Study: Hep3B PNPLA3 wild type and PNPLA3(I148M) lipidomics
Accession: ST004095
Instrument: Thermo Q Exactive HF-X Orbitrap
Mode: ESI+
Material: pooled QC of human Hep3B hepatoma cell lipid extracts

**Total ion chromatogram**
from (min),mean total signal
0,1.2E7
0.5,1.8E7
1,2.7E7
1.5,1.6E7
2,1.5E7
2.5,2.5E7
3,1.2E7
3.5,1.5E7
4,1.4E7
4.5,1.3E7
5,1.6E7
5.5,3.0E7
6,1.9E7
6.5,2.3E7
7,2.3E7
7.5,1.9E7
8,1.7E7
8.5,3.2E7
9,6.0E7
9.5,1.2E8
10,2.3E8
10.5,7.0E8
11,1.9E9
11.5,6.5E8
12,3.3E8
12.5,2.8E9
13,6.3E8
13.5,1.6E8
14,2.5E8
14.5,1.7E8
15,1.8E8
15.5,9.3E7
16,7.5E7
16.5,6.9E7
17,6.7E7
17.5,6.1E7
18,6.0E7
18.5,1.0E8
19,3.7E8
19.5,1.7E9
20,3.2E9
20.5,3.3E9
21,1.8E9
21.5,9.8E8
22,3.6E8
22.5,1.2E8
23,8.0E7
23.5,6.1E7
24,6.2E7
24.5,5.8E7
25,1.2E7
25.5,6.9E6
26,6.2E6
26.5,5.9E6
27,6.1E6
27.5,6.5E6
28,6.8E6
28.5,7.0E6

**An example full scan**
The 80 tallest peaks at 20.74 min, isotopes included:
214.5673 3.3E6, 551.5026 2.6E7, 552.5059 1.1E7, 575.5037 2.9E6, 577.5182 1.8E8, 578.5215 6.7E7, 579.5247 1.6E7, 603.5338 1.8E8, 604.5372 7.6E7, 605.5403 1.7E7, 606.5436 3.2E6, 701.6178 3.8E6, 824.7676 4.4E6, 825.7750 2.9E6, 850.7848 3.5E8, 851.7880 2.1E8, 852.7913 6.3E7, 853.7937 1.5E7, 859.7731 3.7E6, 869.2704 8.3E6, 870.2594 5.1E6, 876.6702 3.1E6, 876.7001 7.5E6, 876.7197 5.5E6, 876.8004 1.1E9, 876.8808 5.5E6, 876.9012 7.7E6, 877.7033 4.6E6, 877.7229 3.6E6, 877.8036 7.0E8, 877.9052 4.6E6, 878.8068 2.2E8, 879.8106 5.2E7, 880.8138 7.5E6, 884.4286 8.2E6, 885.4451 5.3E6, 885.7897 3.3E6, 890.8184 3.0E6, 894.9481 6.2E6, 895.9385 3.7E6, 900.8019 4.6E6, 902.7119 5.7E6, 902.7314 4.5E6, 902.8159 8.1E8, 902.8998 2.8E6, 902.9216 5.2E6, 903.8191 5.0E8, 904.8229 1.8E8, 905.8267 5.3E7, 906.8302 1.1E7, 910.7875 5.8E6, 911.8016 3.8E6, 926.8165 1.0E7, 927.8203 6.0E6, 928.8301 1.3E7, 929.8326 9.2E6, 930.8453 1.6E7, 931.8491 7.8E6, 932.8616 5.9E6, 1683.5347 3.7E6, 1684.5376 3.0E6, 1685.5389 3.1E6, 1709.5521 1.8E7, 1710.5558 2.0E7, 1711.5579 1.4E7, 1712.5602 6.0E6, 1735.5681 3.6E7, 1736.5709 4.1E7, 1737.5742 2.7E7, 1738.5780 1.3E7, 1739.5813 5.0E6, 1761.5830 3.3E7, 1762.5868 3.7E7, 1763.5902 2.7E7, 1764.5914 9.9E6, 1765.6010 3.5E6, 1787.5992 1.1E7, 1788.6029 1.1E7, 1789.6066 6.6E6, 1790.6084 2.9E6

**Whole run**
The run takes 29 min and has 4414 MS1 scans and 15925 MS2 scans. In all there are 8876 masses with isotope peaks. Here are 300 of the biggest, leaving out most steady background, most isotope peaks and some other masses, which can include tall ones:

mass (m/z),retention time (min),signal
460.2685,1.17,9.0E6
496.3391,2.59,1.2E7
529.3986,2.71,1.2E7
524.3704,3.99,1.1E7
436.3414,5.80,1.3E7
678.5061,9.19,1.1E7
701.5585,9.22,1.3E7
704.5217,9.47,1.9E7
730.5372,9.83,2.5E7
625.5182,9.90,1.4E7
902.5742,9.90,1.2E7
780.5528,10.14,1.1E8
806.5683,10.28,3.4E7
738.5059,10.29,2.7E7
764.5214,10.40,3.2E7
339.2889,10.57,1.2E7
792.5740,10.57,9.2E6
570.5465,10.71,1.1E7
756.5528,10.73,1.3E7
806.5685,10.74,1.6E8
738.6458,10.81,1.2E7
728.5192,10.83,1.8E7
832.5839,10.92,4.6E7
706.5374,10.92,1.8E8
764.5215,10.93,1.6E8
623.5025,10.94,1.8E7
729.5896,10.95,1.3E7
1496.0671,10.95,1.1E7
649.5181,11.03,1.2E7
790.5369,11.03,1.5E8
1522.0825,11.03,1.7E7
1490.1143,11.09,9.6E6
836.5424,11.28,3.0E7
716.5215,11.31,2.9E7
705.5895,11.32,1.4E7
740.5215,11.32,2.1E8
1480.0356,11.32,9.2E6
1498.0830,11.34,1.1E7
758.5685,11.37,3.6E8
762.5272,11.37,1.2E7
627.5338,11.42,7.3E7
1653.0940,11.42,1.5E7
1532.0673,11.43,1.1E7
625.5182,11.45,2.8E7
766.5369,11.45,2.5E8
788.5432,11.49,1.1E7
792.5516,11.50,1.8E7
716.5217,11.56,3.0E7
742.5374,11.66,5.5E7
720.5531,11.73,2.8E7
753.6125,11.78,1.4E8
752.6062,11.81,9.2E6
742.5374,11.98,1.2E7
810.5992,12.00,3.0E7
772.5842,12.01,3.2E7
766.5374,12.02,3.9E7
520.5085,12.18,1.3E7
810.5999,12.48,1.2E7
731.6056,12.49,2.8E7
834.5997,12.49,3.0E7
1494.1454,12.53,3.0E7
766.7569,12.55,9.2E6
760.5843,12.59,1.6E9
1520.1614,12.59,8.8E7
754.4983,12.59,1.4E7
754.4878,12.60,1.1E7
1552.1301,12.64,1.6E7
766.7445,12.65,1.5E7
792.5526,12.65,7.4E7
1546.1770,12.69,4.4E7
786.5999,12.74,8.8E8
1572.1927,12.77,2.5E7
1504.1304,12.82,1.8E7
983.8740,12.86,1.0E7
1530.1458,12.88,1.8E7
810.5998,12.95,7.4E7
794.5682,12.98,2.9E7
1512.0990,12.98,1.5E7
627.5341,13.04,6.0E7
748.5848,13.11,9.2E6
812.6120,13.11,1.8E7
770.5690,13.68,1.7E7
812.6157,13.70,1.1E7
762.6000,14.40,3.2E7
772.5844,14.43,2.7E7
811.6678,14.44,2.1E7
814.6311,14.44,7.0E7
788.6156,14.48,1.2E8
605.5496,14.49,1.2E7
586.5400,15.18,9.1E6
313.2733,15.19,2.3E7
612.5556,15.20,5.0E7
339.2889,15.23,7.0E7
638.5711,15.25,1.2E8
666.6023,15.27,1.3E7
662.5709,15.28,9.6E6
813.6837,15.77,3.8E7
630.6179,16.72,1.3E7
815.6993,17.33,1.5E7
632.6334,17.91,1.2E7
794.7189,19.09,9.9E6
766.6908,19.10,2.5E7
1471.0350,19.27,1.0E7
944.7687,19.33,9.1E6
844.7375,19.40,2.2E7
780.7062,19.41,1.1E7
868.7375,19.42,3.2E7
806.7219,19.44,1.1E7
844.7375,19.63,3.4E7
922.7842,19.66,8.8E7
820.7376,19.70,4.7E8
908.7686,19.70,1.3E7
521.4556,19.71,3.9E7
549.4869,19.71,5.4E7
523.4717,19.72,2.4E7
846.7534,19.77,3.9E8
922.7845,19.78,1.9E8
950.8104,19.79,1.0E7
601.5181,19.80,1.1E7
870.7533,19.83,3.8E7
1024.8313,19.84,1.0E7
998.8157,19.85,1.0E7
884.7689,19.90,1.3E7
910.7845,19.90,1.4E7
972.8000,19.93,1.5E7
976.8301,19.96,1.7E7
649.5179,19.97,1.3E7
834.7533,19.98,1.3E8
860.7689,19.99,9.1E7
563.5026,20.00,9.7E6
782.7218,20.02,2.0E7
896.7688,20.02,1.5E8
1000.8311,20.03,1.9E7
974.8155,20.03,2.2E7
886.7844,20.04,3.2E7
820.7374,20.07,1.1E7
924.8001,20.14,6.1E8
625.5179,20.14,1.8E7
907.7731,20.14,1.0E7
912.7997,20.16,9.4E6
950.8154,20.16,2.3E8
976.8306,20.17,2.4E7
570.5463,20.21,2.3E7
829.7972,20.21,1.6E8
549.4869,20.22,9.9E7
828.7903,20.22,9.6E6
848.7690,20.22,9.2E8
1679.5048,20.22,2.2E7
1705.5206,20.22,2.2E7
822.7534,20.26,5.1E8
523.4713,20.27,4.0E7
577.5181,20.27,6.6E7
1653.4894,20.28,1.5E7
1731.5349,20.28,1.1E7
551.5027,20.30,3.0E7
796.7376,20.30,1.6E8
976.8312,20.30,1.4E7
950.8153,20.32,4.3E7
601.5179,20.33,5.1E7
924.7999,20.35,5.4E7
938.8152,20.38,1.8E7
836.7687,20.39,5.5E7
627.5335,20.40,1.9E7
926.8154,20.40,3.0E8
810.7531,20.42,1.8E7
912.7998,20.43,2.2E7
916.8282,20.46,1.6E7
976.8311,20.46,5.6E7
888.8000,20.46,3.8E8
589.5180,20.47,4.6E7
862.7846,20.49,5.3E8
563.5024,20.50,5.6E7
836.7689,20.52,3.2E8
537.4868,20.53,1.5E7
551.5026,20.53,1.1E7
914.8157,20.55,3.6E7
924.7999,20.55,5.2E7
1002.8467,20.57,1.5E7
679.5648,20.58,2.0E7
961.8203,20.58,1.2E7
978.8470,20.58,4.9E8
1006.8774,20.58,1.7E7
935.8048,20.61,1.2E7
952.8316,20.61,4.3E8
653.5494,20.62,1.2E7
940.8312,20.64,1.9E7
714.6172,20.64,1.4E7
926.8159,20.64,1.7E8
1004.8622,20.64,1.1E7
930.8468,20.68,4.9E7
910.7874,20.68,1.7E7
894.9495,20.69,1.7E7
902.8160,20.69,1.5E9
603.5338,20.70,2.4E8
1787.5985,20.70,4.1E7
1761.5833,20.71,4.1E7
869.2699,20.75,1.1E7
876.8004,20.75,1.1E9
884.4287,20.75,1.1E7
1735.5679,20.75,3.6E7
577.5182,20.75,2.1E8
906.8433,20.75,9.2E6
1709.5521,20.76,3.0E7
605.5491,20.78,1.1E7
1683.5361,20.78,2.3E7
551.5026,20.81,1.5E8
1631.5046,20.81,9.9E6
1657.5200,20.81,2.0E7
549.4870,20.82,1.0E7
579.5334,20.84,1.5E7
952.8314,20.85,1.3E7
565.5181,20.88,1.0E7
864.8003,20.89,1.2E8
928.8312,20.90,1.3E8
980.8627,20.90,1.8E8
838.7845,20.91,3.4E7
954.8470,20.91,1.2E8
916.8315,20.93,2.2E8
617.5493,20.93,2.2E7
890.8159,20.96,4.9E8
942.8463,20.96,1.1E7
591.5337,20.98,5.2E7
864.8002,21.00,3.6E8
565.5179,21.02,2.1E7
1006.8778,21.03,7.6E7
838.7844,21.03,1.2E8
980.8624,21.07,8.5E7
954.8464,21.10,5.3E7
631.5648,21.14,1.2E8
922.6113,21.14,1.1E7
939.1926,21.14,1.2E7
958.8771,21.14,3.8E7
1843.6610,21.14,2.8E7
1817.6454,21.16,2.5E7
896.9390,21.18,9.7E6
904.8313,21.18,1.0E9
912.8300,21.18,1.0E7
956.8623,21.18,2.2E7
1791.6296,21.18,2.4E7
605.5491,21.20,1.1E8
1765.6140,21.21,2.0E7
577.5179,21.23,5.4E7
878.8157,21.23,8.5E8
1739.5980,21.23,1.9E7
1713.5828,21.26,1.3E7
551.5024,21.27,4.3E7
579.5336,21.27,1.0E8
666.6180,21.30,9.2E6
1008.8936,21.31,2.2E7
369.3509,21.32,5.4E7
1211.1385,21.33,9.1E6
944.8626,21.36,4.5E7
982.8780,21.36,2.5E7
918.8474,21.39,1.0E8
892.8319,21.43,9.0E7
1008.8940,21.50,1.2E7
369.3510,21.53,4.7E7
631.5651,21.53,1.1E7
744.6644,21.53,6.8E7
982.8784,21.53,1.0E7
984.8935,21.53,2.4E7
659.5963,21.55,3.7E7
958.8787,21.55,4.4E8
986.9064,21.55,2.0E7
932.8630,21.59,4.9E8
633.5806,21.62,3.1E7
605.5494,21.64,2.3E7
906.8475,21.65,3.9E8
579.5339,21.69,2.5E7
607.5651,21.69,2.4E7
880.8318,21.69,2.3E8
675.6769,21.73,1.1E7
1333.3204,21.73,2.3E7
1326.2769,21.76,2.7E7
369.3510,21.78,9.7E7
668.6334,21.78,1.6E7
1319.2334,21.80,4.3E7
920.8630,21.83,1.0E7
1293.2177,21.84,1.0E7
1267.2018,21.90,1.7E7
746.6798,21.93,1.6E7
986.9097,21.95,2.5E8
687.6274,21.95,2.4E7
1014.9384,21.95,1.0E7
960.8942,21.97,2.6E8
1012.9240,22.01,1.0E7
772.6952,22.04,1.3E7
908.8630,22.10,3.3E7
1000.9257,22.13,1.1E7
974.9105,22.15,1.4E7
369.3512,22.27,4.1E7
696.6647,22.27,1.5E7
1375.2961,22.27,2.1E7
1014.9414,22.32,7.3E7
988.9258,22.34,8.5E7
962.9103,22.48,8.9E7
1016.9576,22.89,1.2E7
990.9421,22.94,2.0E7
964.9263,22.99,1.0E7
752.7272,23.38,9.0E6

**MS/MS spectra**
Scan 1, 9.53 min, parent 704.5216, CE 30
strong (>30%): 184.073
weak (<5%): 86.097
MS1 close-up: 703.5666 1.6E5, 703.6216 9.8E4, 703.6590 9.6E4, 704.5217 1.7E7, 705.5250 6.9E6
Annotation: [M+H]+ of PC 30:1, C38H74NO8P. (p = 0.99).
Assigned peaks: 184.073: C5H15NO4P+

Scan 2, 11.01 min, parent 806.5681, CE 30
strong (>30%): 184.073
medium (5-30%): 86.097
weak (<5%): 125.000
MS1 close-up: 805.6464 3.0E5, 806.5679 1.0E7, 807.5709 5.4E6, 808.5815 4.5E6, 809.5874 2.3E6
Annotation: [M+H]+ of PC 38:6, C46H80NO8P. (p = 0.97).
Assigned peaks: 86.097: C5H12N+; 184.073: C5H15NO4P+

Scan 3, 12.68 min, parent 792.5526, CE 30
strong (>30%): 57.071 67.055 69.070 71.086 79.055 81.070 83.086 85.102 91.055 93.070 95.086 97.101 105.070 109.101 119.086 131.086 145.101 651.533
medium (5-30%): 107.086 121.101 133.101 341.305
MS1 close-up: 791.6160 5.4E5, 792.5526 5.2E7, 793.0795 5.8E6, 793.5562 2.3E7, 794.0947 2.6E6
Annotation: PE 40:6, C45H78NO8P, [M+H]+; phosphatidylethanolamine by its class-specific fragments. Sum composition; the individual chains are not resolved.
Assigned peaks: 57.071: C4H9+; 67.055: C5H7+; 69.070: C5H9+; 71.086: C5H11+; 79.055: C6H7+; 81.070: C6H9+; 83.086: C6H11+; 85.102: C6H13+; 91.055: C7H7+; 93.070: C7H9+; 95.086: C7H11+; 97.101: C7H13+; 105.070: C8H9+; 107.086: C8H11+; 109.101: C8H13+; 119.086: C9H11+; 121.101: C9H13+; 131.086: C10H11+; 133.101: C10H13+; 145.101: C11H13+

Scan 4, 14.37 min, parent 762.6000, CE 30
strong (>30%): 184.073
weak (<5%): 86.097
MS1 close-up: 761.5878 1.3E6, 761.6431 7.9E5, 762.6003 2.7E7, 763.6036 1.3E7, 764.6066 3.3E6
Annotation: [M+H]+ of PC 34:0, C42H84NO8P. (p = 0.93).
Assigned peaks: 86.097: C5H12N+; 184.073: C5H15NO4P+

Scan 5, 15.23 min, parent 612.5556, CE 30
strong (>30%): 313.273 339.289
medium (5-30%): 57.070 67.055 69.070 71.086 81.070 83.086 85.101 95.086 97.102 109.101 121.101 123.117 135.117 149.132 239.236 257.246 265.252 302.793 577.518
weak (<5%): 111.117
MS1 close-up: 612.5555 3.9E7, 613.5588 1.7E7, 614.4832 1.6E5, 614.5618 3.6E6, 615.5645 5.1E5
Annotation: diacylglycerol; DG 16:0_18:1; C37H70O5; [M+NH4]+.
Assigned peaks: 57.070: C4H9+; 67.055: C5H7+; 69.070: C5H9+; 71.086: C5H11+; 81.070: C6H9+; 83.086: C6H11+; 85.101: C6H13+; 95.086: C7H11+; 97.102: C7H13+; 109.101: C8H13+; 111.117: C8H15+; 121.101: C9H13+; 123.117: C9H15+; 135.117: C10H15+; 149.132: C11H17+

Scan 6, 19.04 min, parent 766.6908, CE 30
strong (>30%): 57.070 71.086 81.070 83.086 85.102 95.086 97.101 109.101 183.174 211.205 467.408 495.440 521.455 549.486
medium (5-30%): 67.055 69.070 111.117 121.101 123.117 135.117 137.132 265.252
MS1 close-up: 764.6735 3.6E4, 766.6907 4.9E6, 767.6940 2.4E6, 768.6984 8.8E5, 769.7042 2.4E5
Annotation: Lipid: TG 44:1 (C47H88O6, [M+NH4]+).
Assigned peaks: 57.070: C4H9+; 67.055: C5H7+; 69.070: C5H9+; 71.086: C5H11+; 81.070: C6H9+; 83.086: C6H11+; 85.102: C6H13+; 95.086: C7H11+; 97.101: C7H13+; 109.101: C8H13+; 111.117: C8H15+; 121.101: C9H13+; 123.117: C9H15+; 135.117: C10H15+; 137.132: C10H17+; 183.174: C12H23O+; 211.205: C14H27O+

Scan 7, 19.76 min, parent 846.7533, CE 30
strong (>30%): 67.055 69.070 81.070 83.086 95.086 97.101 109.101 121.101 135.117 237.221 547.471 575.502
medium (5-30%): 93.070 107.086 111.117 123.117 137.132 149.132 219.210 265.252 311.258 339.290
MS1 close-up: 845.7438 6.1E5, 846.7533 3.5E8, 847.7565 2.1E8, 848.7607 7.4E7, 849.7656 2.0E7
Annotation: [M+NH4]+ of TG 50:3, C53H96O6 (rule-based lipid annotation).
Assigned peaks: 67.055: C5H7+; 69.070: C5H9+; 81.070: C6H9+; 83.086: C6H11+; 93.070: C7H9+; 95.086: C7H11+; 97.101: C7H13+; 107.086: C8H11+; 109.101: C8H13+; 111.117: C8H15+; 121.101: C9H13+; 123.117: C9H15+; 135.117: C10H15+; 137.132: C10H17+; 149.132: C11H17+; 219.210: C16H27+; 237.221: C16H29O+; 311.258: C19H35O3+; 339.290: C21H39O3+

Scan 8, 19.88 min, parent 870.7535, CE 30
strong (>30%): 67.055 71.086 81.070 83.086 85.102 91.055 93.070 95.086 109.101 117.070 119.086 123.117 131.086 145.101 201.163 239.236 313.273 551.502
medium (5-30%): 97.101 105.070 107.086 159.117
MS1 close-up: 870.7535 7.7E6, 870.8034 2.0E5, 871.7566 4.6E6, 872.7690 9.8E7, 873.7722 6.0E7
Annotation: [M+NH4]+ of TG 52:5, C55H96O6 (rule-based lipid annotation).
Assigned peaks: 67.055: C5H7+; 71.086: C5H11+; 81.070: C6H9+; 83.086: C6H11+; 85.102: C6H13+; 91.055: C7H7+; 93.070: C7H9+; 95.086: C7H11+; 97.101: C7H13+; 105.070: C8H9+; 107.086: C8H11+; 109.101: C8H13+; 117.070: C9H9+; 119.086: C9H11+; 123.117: C9H15+; 131.086: C10H11+; 145.101: C11H13+; 159.117: C12H15+; 201.163: C15H21+

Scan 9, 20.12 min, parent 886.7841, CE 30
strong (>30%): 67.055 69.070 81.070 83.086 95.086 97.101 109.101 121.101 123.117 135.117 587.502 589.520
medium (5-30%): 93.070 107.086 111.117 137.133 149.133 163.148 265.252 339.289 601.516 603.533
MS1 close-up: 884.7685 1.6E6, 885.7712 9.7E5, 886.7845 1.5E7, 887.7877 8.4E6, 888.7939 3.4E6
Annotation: Lipid: TG 53:4 (C56H100O6, [M+NH4]+).
Assigned peaks: 67.055: C5H7+; 69.070: C5H9+; 81.070: C6H9+; 83.086: C6H11+; 93.070: C7H9+; 95.086: C7H11+; 97.101: C7H13+; 107.086: C8H11+; 109.101: C8H13+; 111.117: C8H15+; 121.101: C9H13+; 123.117: C9H15+; 135.117: C10H15+; 137.133: C10H17+; 149.133: C11H17+; 163.148: C12H19+; 589.520: C38H69O4+

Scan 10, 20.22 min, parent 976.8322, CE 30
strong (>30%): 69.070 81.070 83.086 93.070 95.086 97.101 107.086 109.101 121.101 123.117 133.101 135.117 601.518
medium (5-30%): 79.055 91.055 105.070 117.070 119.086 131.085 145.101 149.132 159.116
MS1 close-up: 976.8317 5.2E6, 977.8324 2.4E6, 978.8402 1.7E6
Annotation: Level 3: TG 60:8 | C63H106O6 | [M+NH4]+.
Assigned peaks: 69.070: C5H9+; 79.055: C6H7+; 81.070: C6H9+; 83.086: C6H11+; 91.055: C7H7+; 93.070: C7H9+; 95.086: C7H11+; 97.101: C7H13+; 105.070: C8H9+; 107.086: C8H11+; 109.101: C8H13+; 117.070: C9H9+; 119.086: C9H11+; 121.101: C9H13+; 123.117: C9H15+; 131.085: C10H11+; 133.101: C10H13+; 135.117: C10H15+; 145.101: C11H13+; 149.132: C11H17+; 159.116: C12H15+

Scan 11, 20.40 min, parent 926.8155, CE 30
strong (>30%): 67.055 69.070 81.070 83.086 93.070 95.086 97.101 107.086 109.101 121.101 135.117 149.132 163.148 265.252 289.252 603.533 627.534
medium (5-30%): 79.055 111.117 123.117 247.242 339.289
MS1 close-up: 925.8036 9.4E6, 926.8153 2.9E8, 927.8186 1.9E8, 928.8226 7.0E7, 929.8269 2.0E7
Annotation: Level 3: TG 56:5 | C59H104O6 | [M+NH4]+.
Assigned peaks: 67.055: C5H7+; 69.070: C5H9+; 79.055: C6H7+; 81.070: C6H9+; 83.086: C6H11+; 93.070: C7H9+; 95.086: C7H11+; 97.101: C7H13+; 107.086: C8H11+; 109.101: C8H13+; 111.117: C8H15+; 121.101: C9H13+; 123.117: C9H15+; 135.117: C10H15+; 149.132: C11H17+; 163.148: C12H19+; 247.242: C18H31+

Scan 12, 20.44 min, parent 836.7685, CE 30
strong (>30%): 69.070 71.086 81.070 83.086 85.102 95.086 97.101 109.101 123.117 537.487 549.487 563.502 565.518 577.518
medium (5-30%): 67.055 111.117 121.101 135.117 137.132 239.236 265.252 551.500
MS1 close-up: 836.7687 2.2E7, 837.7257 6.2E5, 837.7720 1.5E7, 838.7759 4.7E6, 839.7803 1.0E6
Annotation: triacylglycerol; TG 49:1; C52H98O6; [M+NH4]+.
Assigned peaks: 67.055: C5H7+; 69.070: C5H9+; 71.086: C5H11+; 81.070: C6H9+; 83.086: C6H11+; 85.102: C6H13+; 95.086: C7H11+; 97.101: C7H13+; 109.101: C8H13+; 111.117: C8H15+; 121.101: C9H13+; 123.117: C9H15+; 135.117: C10H15+; 137.132: C10H17+

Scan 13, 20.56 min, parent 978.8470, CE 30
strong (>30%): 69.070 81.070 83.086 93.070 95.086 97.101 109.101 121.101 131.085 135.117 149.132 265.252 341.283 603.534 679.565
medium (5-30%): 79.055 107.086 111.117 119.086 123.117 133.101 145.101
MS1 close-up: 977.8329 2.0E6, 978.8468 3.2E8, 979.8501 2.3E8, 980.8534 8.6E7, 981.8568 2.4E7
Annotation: Lipid: TG 60:7 (C63H108O6, [M+NH4]+).
Assigned peaks: 69.070: C5H9+; 79.055: C6H7+; 81.070: C6H9+; 83.086: C6H11+; 93.070: C7H9+; 95.086: C7H11+; 97.101: C7H13+; 107.086: C8H11+; 109.101: C8H13+; 111.117: C8H15+; 119.086: C9H11+; 121.101: C9H13+; 123.117: C9H15+; 131.085: C10H11+; 133.101: C10H13+; 135.117: C10H15+; 145.101: C11H13+; 149.132: C11H17+

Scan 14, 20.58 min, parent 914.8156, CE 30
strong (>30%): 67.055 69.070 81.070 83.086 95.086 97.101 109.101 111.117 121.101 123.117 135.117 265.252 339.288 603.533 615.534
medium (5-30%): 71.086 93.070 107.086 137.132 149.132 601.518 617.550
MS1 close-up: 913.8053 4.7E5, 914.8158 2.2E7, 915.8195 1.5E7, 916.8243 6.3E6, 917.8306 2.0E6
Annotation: Lipid: TG 55:4 (C58H104O6, [M+NH4]+).
Assigned peaks: 67.055: C5H7+; 69.070: C5H9+; 71.086: C5H11+; 81.070: C6H9+; 83.086: C6H11+; 93.070: C7H9+; 95.086: C7H11+; 97.101: C7H13+; 107.086: C8H11+; 109.101: C8H13+; 111.117: C8H15+; 121.101: C9H13+; 123.117: C9H15+; 135.117: C10H15+; 137.132: C10H17+; 149.132: C11H17+

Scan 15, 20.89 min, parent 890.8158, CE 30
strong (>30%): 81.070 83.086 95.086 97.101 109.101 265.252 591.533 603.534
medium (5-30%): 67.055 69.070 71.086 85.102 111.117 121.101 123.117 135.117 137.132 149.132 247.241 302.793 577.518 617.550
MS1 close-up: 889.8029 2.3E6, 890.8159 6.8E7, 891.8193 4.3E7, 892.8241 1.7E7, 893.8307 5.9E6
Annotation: triacylglycerol; TG 53:2; C56H104O6; [M+NH4]+.
Assigned peaks: 67.055: C5H7+; 69.070: C5H9+; 71.086: C5H11+; 81.070: C6H9+; 83.086: C6H11+; 85.102: C6H13+; 95.086: C7H11+; 97.101: C7H13+; 109.101: C8H13+; 111.117: C8H15+; 121.101: C9H13+; 123.117: C9H15+; 135.117: C10H15+; 137.132: C10H17+; 149.132: C11H17+; 617.550: C40H73O4+

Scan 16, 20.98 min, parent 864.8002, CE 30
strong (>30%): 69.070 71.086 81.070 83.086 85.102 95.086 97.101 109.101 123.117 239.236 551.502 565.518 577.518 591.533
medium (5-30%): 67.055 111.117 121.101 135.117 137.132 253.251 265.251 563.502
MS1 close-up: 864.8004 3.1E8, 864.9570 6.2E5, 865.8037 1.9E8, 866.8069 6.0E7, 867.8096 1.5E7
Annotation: Level 3: TG 51:1 | C54H102O6 | [M+NH4]+.
Assigned peaks: 67.055: C5H7+; 69.070: C5H9+; 71.086: C5H11+; 81.070: C6H9+; 83.086: C6H11+; 85.102: C6H13+; 95.086: C7H11+; 97.101: C7H13+; 109.101: C8H13+; 111.117: C8H15+; 121.101: C9H13+; 123.117: C9H15+; 135.117: C10H15+; 137.132: C10H17+

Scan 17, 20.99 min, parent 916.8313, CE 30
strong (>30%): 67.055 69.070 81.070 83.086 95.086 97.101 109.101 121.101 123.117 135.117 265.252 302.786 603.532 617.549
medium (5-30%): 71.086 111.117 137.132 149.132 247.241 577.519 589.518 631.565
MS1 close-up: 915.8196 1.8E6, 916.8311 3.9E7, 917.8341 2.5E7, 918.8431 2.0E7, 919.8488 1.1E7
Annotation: [M+NH4]+ of TG 55:3, C58H106O6 (rule-based lipid annotation).
Assigned peaks: 67.055: C5H7+; 69.070: C5H9+; 71.086: C5H11+; 81.070: C6H9+; 83.086: C6H11+; 95.086: C7H11+; 97.101: C7H13+; 109.101: C8H13+; 111.117: C8H15+; 121.101: C9H13+; 123.117: C9H15+; 135.117: C10H15+; 137.132: C10H17+; 149.132: C11H17+; 577.519: C37H69O4+

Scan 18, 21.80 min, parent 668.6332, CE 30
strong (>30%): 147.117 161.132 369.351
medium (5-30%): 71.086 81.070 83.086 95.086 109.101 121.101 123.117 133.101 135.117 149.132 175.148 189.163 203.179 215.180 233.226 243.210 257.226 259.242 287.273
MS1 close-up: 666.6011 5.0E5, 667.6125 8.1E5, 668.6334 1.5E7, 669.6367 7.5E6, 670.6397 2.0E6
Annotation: [M+NH4]+ of CE 18:1, C45H78O2 (rule-based lipid annotation).
Assigned peaks: 71.086: C5H11+; 81.070: C6H9+; 83.086: C6H11+; 95.086: C7H11+; 109.101: C8H13+; 121.101: C9H13+; 123.117: C9H15+; 133.101: C10H13+; 135.117: C10H15+; 147.117: C11H15+; 149.132: C11H17+; 161.132: C12H17+; 175.148: C13H19+; 189.163: C14H21+; 203.179: C15H23+; 215.180: C16H23+; 233.226: C17H29+; 257.226: C19H29+; 259.242: C19H31+; 287.273: C21H35+

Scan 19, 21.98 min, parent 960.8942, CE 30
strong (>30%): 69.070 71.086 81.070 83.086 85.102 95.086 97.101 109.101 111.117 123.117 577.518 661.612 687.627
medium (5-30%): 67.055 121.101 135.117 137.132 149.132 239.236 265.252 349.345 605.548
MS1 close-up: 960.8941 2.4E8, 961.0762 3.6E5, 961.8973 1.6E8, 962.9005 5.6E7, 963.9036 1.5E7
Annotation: triacylglycerol; TG 58:2; C61H114O6; [M+NH4]+.
Assigned peaks: 67.055: C5H7+; 69.070: C5H9+; 71.086: C5H11+; 81.070: C6H9+; 83.086: C6H11+; 85.102: C6H13+; 95.086: C7H11+; 97.101: C7H13+; 109.101: C8H13+; 111.117: C8H15+; 121.101: C9H13+; 123.117: C9H15+; 135.117: C10H15+; 137.132: C10H17+; 149.132: C11H17+

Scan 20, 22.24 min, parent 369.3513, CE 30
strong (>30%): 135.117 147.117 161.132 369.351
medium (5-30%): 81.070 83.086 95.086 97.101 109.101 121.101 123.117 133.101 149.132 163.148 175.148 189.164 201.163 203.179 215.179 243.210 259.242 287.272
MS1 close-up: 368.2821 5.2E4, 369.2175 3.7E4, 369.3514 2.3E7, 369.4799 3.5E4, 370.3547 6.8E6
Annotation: Tentatively Cholesterol, CC(C)CCCC(C)C1CCC2C3CC=C4CC(O)CCC4(C)C3CCC12C or a related isomer (C27H46O, [M+H-H2O]+). (p = 0.61).
Possible structures for C27H46O [M+H-H2O]+ (probability): Cholesterol, CC(C)CCCC(C)C1CCC2C3CC=C4CC(O)CCC4(C)C3CCC12C (35%); other (65%)
Assigned peaks: 81.070: C6H9+; 83.086: C6H11+; 95.086: C7H11+; 97.101: C7H13+; 109.101: C8H13+; 121.101: C9H13+; 123.117: C9H15+; 133.101: C10H13+; 135.117: C10H15+; 147.117: C11H15+; 149.132: C11H17+; 161.132: C12H17+; 163.148: C12H19+; 175.148: C13H19+; 189.164: C14H21+; 201.163: C15H21+; 203.179: C15H23+; 215.179: C16H23+; 243.210: C18H27+; 259.242: C19H31+; 369.351: C27H45+ precursor

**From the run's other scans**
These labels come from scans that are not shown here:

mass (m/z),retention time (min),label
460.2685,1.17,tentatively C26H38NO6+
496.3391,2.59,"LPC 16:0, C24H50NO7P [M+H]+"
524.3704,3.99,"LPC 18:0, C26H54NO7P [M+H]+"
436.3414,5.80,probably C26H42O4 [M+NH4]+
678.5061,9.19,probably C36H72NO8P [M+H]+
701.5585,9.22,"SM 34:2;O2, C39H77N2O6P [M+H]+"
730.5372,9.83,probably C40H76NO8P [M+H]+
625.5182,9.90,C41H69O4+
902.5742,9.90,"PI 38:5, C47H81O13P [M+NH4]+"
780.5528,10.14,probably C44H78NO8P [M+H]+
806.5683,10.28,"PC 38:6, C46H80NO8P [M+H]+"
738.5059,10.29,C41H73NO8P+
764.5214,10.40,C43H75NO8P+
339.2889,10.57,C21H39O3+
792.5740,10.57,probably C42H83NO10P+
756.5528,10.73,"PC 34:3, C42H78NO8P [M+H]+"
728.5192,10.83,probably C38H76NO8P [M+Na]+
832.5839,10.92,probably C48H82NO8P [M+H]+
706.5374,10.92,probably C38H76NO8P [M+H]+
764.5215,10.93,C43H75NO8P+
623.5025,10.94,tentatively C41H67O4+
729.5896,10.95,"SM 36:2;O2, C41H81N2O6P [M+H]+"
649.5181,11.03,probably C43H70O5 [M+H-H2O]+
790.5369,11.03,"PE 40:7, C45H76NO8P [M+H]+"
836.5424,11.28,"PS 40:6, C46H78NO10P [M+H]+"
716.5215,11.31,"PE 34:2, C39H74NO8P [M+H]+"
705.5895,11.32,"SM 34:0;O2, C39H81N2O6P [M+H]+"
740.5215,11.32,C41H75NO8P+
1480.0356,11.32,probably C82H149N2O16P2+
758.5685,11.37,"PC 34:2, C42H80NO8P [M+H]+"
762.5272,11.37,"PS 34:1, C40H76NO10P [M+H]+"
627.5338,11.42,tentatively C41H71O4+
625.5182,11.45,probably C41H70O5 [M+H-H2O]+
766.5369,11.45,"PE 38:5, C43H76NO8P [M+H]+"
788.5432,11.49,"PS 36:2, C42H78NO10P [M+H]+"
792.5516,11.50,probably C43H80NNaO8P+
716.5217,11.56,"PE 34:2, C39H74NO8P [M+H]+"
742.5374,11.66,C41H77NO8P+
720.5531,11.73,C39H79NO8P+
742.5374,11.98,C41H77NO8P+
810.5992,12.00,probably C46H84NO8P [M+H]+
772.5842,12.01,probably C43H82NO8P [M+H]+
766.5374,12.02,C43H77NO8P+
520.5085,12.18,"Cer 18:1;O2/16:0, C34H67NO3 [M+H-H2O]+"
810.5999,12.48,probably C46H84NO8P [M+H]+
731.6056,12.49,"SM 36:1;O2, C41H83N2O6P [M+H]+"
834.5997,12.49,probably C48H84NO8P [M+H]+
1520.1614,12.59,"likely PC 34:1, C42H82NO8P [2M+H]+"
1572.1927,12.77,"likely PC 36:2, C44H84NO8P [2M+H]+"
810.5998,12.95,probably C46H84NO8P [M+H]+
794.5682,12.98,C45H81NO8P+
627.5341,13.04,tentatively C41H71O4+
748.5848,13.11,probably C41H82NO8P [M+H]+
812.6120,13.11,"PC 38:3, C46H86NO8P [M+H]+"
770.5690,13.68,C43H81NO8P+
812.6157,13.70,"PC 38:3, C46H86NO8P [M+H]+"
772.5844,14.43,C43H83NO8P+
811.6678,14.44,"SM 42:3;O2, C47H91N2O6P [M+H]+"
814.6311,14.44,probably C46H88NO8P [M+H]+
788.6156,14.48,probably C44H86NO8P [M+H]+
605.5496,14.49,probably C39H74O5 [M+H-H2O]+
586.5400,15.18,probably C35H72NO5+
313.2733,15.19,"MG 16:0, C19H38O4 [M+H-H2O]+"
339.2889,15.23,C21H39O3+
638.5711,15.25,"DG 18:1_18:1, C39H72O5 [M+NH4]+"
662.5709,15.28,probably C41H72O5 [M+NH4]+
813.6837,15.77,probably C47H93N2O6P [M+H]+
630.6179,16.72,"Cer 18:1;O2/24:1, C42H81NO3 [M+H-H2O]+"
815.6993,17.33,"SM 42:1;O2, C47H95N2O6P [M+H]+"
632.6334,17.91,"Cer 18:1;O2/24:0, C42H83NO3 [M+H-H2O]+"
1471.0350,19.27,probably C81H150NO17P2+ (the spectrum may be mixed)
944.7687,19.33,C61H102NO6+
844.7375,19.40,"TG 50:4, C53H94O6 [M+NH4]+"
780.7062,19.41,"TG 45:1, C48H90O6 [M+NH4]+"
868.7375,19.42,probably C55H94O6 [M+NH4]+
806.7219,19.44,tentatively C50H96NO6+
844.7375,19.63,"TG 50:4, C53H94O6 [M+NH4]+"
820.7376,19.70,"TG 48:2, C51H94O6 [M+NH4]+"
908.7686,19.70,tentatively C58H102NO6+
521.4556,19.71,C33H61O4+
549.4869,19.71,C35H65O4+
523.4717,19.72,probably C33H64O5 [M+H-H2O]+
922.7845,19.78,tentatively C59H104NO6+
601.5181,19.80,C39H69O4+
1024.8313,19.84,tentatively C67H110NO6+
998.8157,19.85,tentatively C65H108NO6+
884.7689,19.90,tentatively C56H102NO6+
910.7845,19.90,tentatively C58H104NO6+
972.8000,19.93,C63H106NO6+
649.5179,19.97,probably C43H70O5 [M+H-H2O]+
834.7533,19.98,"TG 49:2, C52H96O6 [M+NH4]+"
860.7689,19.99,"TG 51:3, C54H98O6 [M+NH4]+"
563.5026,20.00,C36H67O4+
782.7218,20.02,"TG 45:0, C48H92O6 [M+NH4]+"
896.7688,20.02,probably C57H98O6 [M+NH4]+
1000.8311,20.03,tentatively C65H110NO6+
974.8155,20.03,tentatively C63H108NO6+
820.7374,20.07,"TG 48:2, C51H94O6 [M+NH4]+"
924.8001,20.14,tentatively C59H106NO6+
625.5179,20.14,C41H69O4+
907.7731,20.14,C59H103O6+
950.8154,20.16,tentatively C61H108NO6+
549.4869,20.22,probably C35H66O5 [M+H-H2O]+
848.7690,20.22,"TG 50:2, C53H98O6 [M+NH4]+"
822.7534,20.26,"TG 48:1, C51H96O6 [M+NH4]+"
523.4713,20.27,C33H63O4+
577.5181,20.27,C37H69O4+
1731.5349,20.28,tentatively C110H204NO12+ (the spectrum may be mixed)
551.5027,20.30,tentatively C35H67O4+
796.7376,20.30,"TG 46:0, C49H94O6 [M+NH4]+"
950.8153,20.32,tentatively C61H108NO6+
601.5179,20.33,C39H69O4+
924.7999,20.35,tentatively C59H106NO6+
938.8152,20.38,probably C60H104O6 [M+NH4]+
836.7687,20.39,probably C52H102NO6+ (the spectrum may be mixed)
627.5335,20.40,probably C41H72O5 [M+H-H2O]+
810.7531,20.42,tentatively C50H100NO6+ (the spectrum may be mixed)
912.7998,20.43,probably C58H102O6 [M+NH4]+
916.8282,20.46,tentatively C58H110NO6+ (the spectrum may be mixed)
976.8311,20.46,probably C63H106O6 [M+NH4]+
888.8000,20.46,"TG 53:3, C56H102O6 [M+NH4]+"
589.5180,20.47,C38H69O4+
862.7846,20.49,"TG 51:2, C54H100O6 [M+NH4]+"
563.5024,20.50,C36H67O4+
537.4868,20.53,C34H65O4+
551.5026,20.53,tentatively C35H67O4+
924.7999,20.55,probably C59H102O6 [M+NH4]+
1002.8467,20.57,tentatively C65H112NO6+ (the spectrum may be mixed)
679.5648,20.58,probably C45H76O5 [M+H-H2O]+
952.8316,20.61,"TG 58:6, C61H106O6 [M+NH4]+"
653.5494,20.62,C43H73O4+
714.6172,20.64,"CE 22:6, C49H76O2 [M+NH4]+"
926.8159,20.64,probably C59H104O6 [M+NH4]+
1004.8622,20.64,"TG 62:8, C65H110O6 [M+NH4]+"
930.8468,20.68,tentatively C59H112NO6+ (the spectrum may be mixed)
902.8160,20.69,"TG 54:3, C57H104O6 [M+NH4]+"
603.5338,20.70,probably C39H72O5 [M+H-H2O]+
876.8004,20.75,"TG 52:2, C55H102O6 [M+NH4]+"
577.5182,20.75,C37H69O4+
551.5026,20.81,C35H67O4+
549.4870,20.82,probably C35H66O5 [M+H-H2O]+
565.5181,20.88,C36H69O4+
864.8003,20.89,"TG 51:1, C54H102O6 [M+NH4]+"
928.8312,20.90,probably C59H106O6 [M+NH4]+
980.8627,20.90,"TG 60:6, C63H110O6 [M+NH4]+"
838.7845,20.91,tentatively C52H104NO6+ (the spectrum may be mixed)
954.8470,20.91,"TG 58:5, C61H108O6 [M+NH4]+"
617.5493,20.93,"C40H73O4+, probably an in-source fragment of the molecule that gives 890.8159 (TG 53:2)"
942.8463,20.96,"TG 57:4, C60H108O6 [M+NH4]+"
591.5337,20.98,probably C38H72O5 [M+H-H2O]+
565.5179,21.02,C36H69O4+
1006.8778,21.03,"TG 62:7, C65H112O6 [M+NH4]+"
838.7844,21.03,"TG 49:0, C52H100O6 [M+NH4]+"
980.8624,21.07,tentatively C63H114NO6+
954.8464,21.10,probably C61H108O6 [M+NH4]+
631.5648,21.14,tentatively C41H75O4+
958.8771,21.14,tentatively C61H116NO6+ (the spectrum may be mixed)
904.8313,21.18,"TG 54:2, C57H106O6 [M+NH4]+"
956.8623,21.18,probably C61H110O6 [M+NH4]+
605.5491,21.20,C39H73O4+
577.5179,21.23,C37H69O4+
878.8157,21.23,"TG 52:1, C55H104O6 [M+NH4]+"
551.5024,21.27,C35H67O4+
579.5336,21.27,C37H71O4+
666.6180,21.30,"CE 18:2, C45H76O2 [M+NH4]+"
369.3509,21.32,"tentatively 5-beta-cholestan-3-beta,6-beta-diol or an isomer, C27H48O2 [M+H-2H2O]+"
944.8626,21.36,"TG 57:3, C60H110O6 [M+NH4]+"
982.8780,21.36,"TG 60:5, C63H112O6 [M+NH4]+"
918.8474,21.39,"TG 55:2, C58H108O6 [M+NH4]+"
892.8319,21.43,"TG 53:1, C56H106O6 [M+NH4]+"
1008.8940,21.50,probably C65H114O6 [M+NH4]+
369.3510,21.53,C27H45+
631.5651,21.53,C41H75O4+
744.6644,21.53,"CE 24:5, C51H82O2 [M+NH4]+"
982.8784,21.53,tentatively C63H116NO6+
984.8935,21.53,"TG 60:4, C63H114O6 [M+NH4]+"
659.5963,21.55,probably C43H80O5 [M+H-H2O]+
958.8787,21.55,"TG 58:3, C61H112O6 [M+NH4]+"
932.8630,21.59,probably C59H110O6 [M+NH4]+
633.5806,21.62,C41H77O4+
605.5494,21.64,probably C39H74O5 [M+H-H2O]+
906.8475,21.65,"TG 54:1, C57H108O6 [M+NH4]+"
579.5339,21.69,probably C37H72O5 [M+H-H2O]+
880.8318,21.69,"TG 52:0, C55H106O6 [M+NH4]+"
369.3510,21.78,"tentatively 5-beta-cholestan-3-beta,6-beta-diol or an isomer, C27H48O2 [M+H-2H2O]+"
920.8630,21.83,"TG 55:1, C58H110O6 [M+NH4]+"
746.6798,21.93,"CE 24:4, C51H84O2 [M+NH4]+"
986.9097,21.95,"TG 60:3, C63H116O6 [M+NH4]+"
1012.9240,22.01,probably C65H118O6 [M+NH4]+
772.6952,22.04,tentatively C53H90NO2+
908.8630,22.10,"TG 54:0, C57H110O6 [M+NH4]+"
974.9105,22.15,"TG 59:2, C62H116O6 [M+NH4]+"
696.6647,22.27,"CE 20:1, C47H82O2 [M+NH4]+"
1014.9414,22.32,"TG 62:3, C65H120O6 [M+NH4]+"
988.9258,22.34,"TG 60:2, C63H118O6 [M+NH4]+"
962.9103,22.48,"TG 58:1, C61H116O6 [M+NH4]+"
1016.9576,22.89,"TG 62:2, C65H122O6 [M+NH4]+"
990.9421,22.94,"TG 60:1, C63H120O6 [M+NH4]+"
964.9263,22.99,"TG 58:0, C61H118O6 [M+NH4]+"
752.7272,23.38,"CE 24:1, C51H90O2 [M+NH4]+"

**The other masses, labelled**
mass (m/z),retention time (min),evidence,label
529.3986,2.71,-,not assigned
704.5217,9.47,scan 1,"PC 30:1, C38H74NO8P [M+H]+"
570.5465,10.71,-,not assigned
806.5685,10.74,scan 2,"PC 38:6, C46H80NO8P [M+H]+"
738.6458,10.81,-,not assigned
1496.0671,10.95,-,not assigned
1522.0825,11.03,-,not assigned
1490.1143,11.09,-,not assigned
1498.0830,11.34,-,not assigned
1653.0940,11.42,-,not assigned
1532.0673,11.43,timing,probably [2M+H]+ of the molecule that gives 766.5369 (PE 38:5)
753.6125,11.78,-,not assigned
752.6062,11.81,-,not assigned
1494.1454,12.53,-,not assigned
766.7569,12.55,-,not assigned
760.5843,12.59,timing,probably [M+H]+ of the molecule that gives 1520.1614 (likely PC 34:1)
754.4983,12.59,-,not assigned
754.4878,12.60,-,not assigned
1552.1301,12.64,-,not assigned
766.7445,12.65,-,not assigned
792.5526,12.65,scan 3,"PE 40:6, C45H78NO8P [M+H]+"
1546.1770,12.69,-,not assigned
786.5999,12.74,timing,probably [M+H]+ of the molecule that gives 1572.1927 (likely PC 36:2)
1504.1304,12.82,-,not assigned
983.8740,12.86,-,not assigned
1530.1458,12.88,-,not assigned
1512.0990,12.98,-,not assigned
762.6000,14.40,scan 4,"PC 34:0, C42H84NO8P [M+H]+"
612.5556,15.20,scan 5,"DG 16:0_18:1, C37H70O5 [M+NH4]+"
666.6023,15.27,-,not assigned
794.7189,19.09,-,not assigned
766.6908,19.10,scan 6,"TG 44:1, C47H88O6 [M+NH4]+"
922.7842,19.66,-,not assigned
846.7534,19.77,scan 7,"TG 50:3, C53H96O6 [M+NH4]+"
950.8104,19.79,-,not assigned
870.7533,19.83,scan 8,"TG 52:5, C55H96O6 [M+NH4]+"
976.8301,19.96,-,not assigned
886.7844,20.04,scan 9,"TG 53:4, C56H100O6 [M+NH4]+"
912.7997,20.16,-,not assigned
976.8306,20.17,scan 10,"TG 60:8, C63H106O6 [M+NH4]+"
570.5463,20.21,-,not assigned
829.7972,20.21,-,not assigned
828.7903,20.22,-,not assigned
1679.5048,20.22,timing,probably [2M+NH4]+ of the molecule that gives 848.7690 (TG 50:2)
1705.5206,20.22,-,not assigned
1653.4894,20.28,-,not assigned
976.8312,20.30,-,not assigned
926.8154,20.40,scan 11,"TG 56:5, C59H104O6 [M+NH4]+"
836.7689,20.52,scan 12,"TG 49:1, C52H98O6 [M+NH4]+"
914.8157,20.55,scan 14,"TG 55:4, C58H104O6 [M+NH4]+"
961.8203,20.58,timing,probably [M+H]+ of the molecule that gives 978.8470 (TG 60:7)
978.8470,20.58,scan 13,"TG 60:7, C63H108O6 [M+NH4]+"
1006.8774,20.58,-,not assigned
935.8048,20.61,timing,probably [M+H]+ of the molecule that gives 952.8316 (TG 58:6)
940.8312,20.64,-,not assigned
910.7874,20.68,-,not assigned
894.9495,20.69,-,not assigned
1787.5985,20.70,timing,probably [2M+NH4]+ of the molecule that gives 902.8160 (TG 54:3)
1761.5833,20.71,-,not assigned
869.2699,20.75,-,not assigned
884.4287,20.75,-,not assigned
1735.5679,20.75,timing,probably [2M+NH4]+ of the molecule that gives 876.8004 (TG 52:2)
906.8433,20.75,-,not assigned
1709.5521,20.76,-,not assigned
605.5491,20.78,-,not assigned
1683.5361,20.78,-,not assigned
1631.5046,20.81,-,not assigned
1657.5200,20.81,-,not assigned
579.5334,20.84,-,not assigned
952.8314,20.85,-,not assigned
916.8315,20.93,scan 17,"TG 55:3, C58H106O6 [M+NH4]+"
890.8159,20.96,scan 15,"TG 53:2, C56H104O6 [M+NH4]+"
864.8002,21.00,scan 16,"TG 51:1, C54H102O6 [M+NH4]+"
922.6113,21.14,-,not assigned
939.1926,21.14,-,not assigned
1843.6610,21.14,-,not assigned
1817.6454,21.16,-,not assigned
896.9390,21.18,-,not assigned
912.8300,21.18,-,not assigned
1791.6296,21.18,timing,probably [2M+NH4]+ of the molecule that gives 904.8313 (TG 54:2)
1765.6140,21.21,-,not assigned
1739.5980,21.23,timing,probably [2M+NH4]+ of the molecule that gives 878.8157 (TG 52:1)
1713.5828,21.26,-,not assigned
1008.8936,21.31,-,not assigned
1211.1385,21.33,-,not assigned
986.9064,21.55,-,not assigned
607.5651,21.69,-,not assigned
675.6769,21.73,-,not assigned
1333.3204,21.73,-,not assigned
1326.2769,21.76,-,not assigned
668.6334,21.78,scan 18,"CE 18:1, C45H78O2 [M+NH4]+"
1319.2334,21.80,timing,probably [2M+NH4]+ of the molecule that gives 668.6334 (CE 18:1)
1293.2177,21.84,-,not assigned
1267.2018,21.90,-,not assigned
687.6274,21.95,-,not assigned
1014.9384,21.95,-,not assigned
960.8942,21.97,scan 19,"TG 58:2, C61H114O6 [M+NH4]+"
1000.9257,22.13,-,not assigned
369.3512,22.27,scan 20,"tentatively Cholesterol or an isomer, C27H46O [M+H-H2O]+"
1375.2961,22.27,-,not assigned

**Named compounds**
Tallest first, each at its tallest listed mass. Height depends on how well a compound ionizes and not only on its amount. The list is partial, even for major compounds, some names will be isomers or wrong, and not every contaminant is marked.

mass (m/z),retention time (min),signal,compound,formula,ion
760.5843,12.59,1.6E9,likely PC 34:1,C42H82NO8P,probably [M+H]+
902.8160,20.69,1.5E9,TG 54:3,C57H104O6,[M+NH4]+
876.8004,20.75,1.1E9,TG 52:2,C55H102O6,[M+NH4]+
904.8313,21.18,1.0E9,TG 54:2,C57H106O6,[M+NH4]+
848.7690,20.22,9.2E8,TG 50:2,C53H98O6,[M+NH4]+
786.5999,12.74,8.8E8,likely PC 36:2,C44H84NO8P,probably [M+H]+
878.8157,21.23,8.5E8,TG 52:1,C55H104O6,[M+NH4]+
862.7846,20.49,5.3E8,TG 51:2,C54H100O6,[M+NH4]+
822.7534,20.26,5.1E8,TG 48:1,C51H96O6,[M+NH4]+
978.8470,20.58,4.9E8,TG 60:7,C63H108O6,[M+NH4]+
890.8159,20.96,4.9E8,TG 53:2,C56H104O6,[M+NH4]+
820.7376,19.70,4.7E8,TG 48:2,C51H94O6,[M+NH4]+
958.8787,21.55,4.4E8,TG 58:3,C61H112O6,[M+NH4]+
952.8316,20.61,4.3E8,TG 58:6,C61H106O6,[M+NH4]+
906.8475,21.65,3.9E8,TG 54:1,C57H108O6,[M+NH4]+
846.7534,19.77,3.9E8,TG 50:3,C53H96O6,[M+NH4]+
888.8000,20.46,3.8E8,TG 53:3,C56H102O6,[M+NH4]+
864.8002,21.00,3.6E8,TG 51:1,C54H102O6,[M+NH4]+
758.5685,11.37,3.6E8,PC 34:2,C42H80NO8P,[M+H]+
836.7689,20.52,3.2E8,TG 49:1,C52H98O6,[M+NH4]+
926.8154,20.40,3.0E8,TG 56:5,C59H104O6,[M+NH4]+
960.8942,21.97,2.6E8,TG 58:2,C61H114O6,[M+NH4]+
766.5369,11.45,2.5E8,PE 38:5,C43H76NO8P,[M+H]+
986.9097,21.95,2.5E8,TG 60:3,C63H116O6,[M+NH4]+
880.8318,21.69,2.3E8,TG 52:0,C55H106O6,[M+NH4]+
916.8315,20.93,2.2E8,TG 55:3,C58H106O6,[M+NH4]+
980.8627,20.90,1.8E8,TG 60:6,C63H110O6,[M+NH4]+
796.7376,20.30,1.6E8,TG 46:0,C49H94O6,[M+NH4]+
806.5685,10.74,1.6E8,PC 38:6,C46H80NO8P,[M+H]+
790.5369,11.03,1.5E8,PE 40:7,C45H76NO8P,[M+H]+
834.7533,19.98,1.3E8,TG 49:2,C52H96O6,[M+NH4]+
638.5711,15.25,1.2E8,DG 18:1_18:1,C39H72O5,[M+NH4]+
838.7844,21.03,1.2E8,TG 49:0,C52H100O6,[M+NH4]+
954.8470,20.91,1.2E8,TG 58:5,C61H108O6,[M+NH4]+
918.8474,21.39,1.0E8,TG 55:2,C58H108O6,[M+NH4]+
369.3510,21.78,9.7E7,"tentatively 5-beta-cholestan-3-beta,6-beta-diol or an isomer",C27H48O2,[M+H-2H2O]+
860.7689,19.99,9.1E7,TG 51:3,C54H98O6,[M+NH4]+
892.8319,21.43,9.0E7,TG 53:1,C56H106O6,[M+NH4]+
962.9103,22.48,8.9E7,TG 58:1,C61H116O6,[M+NH4]+
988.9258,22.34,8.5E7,TG 60:2,C63H118O6,[M+NH4]+
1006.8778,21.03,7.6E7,TG 62:7,C65H112O6,[M+NH4]+
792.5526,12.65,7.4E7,PE 40:6,C45H78NO8P,[M+H]+
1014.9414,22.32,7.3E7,TG 62:3,C65H120O6,[M+NH4]+
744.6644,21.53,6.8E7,CE 24:5,C51H82O2,[M+NH4]+
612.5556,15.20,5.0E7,DG 16:0_18:1,C37H70O5,[M+NH4]+
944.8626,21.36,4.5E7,TG 57:3,C60H110O6,[M+NH4]+
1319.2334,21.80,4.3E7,CE 18:1,C45H78O2,probably [2M+NH4]+
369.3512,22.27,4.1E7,tentatively Cholesterol or an isomer,C27H46O,[M+H-H2O]+
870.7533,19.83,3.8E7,TG 52:5,C55H96O6,[M+NH4]+
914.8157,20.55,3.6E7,TG 55:4,C58H104O6,[M+NH4]+
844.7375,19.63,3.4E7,TG 50:4,C53H94O6,[M+NH4]+
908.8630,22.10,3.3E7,TG 54:0,C57H110O6,[M+NH4]+
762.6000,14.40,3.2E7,PC 34:0,C42H84NO8P,[M+H]+
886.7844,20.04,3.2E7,TG 53:4,C56H100O6,[M+NH4]+
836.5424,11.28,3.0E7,PS 40:6,C46H78NO10P,[M+H]+
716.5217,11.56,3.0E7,PE 34:2,C39H74NO8P,[M+H]+
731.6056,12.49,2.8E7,SM 36:1;O2,C41H83N2O6P,[M+H]+
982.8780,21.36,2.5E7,TG 60:5,C63H112O6,[M+NH4]+
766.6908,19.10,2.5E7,TG 44:1,C47H88O6,[M+NH4]+
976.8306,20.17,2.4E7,TG 60:8,C63H106O6,[M+NH4]+
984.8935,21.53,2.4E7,TG 60:4,C63H114O6,[M+NH4]+
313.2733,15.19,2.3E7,MG 16:0,C19H38O4,[M+H-H2O]+
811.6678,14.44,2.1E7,SM 42:3;O2,C47H91N2O6P,[M+H]+
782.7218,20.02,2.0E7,TG 45:0,C48H92O6,[M+NH4]+
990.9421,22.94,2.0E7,TG 60:1,C63H120O6,[M+NH4]+
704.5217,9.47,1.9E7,PC 30:1,C38H74NO8P,[M+H]+
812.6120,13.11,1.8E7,PC 38:3,C46H86NO8P,[M+H]+
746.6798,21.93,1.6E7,CE 24:4,C51H84O2,[M+NH4]+
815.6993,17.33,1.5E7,SM 42:1;O2,C47H95N2O6P,[M+H]+
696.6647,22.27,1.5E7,CE 20:1,C47H82O2,[M+NH4]+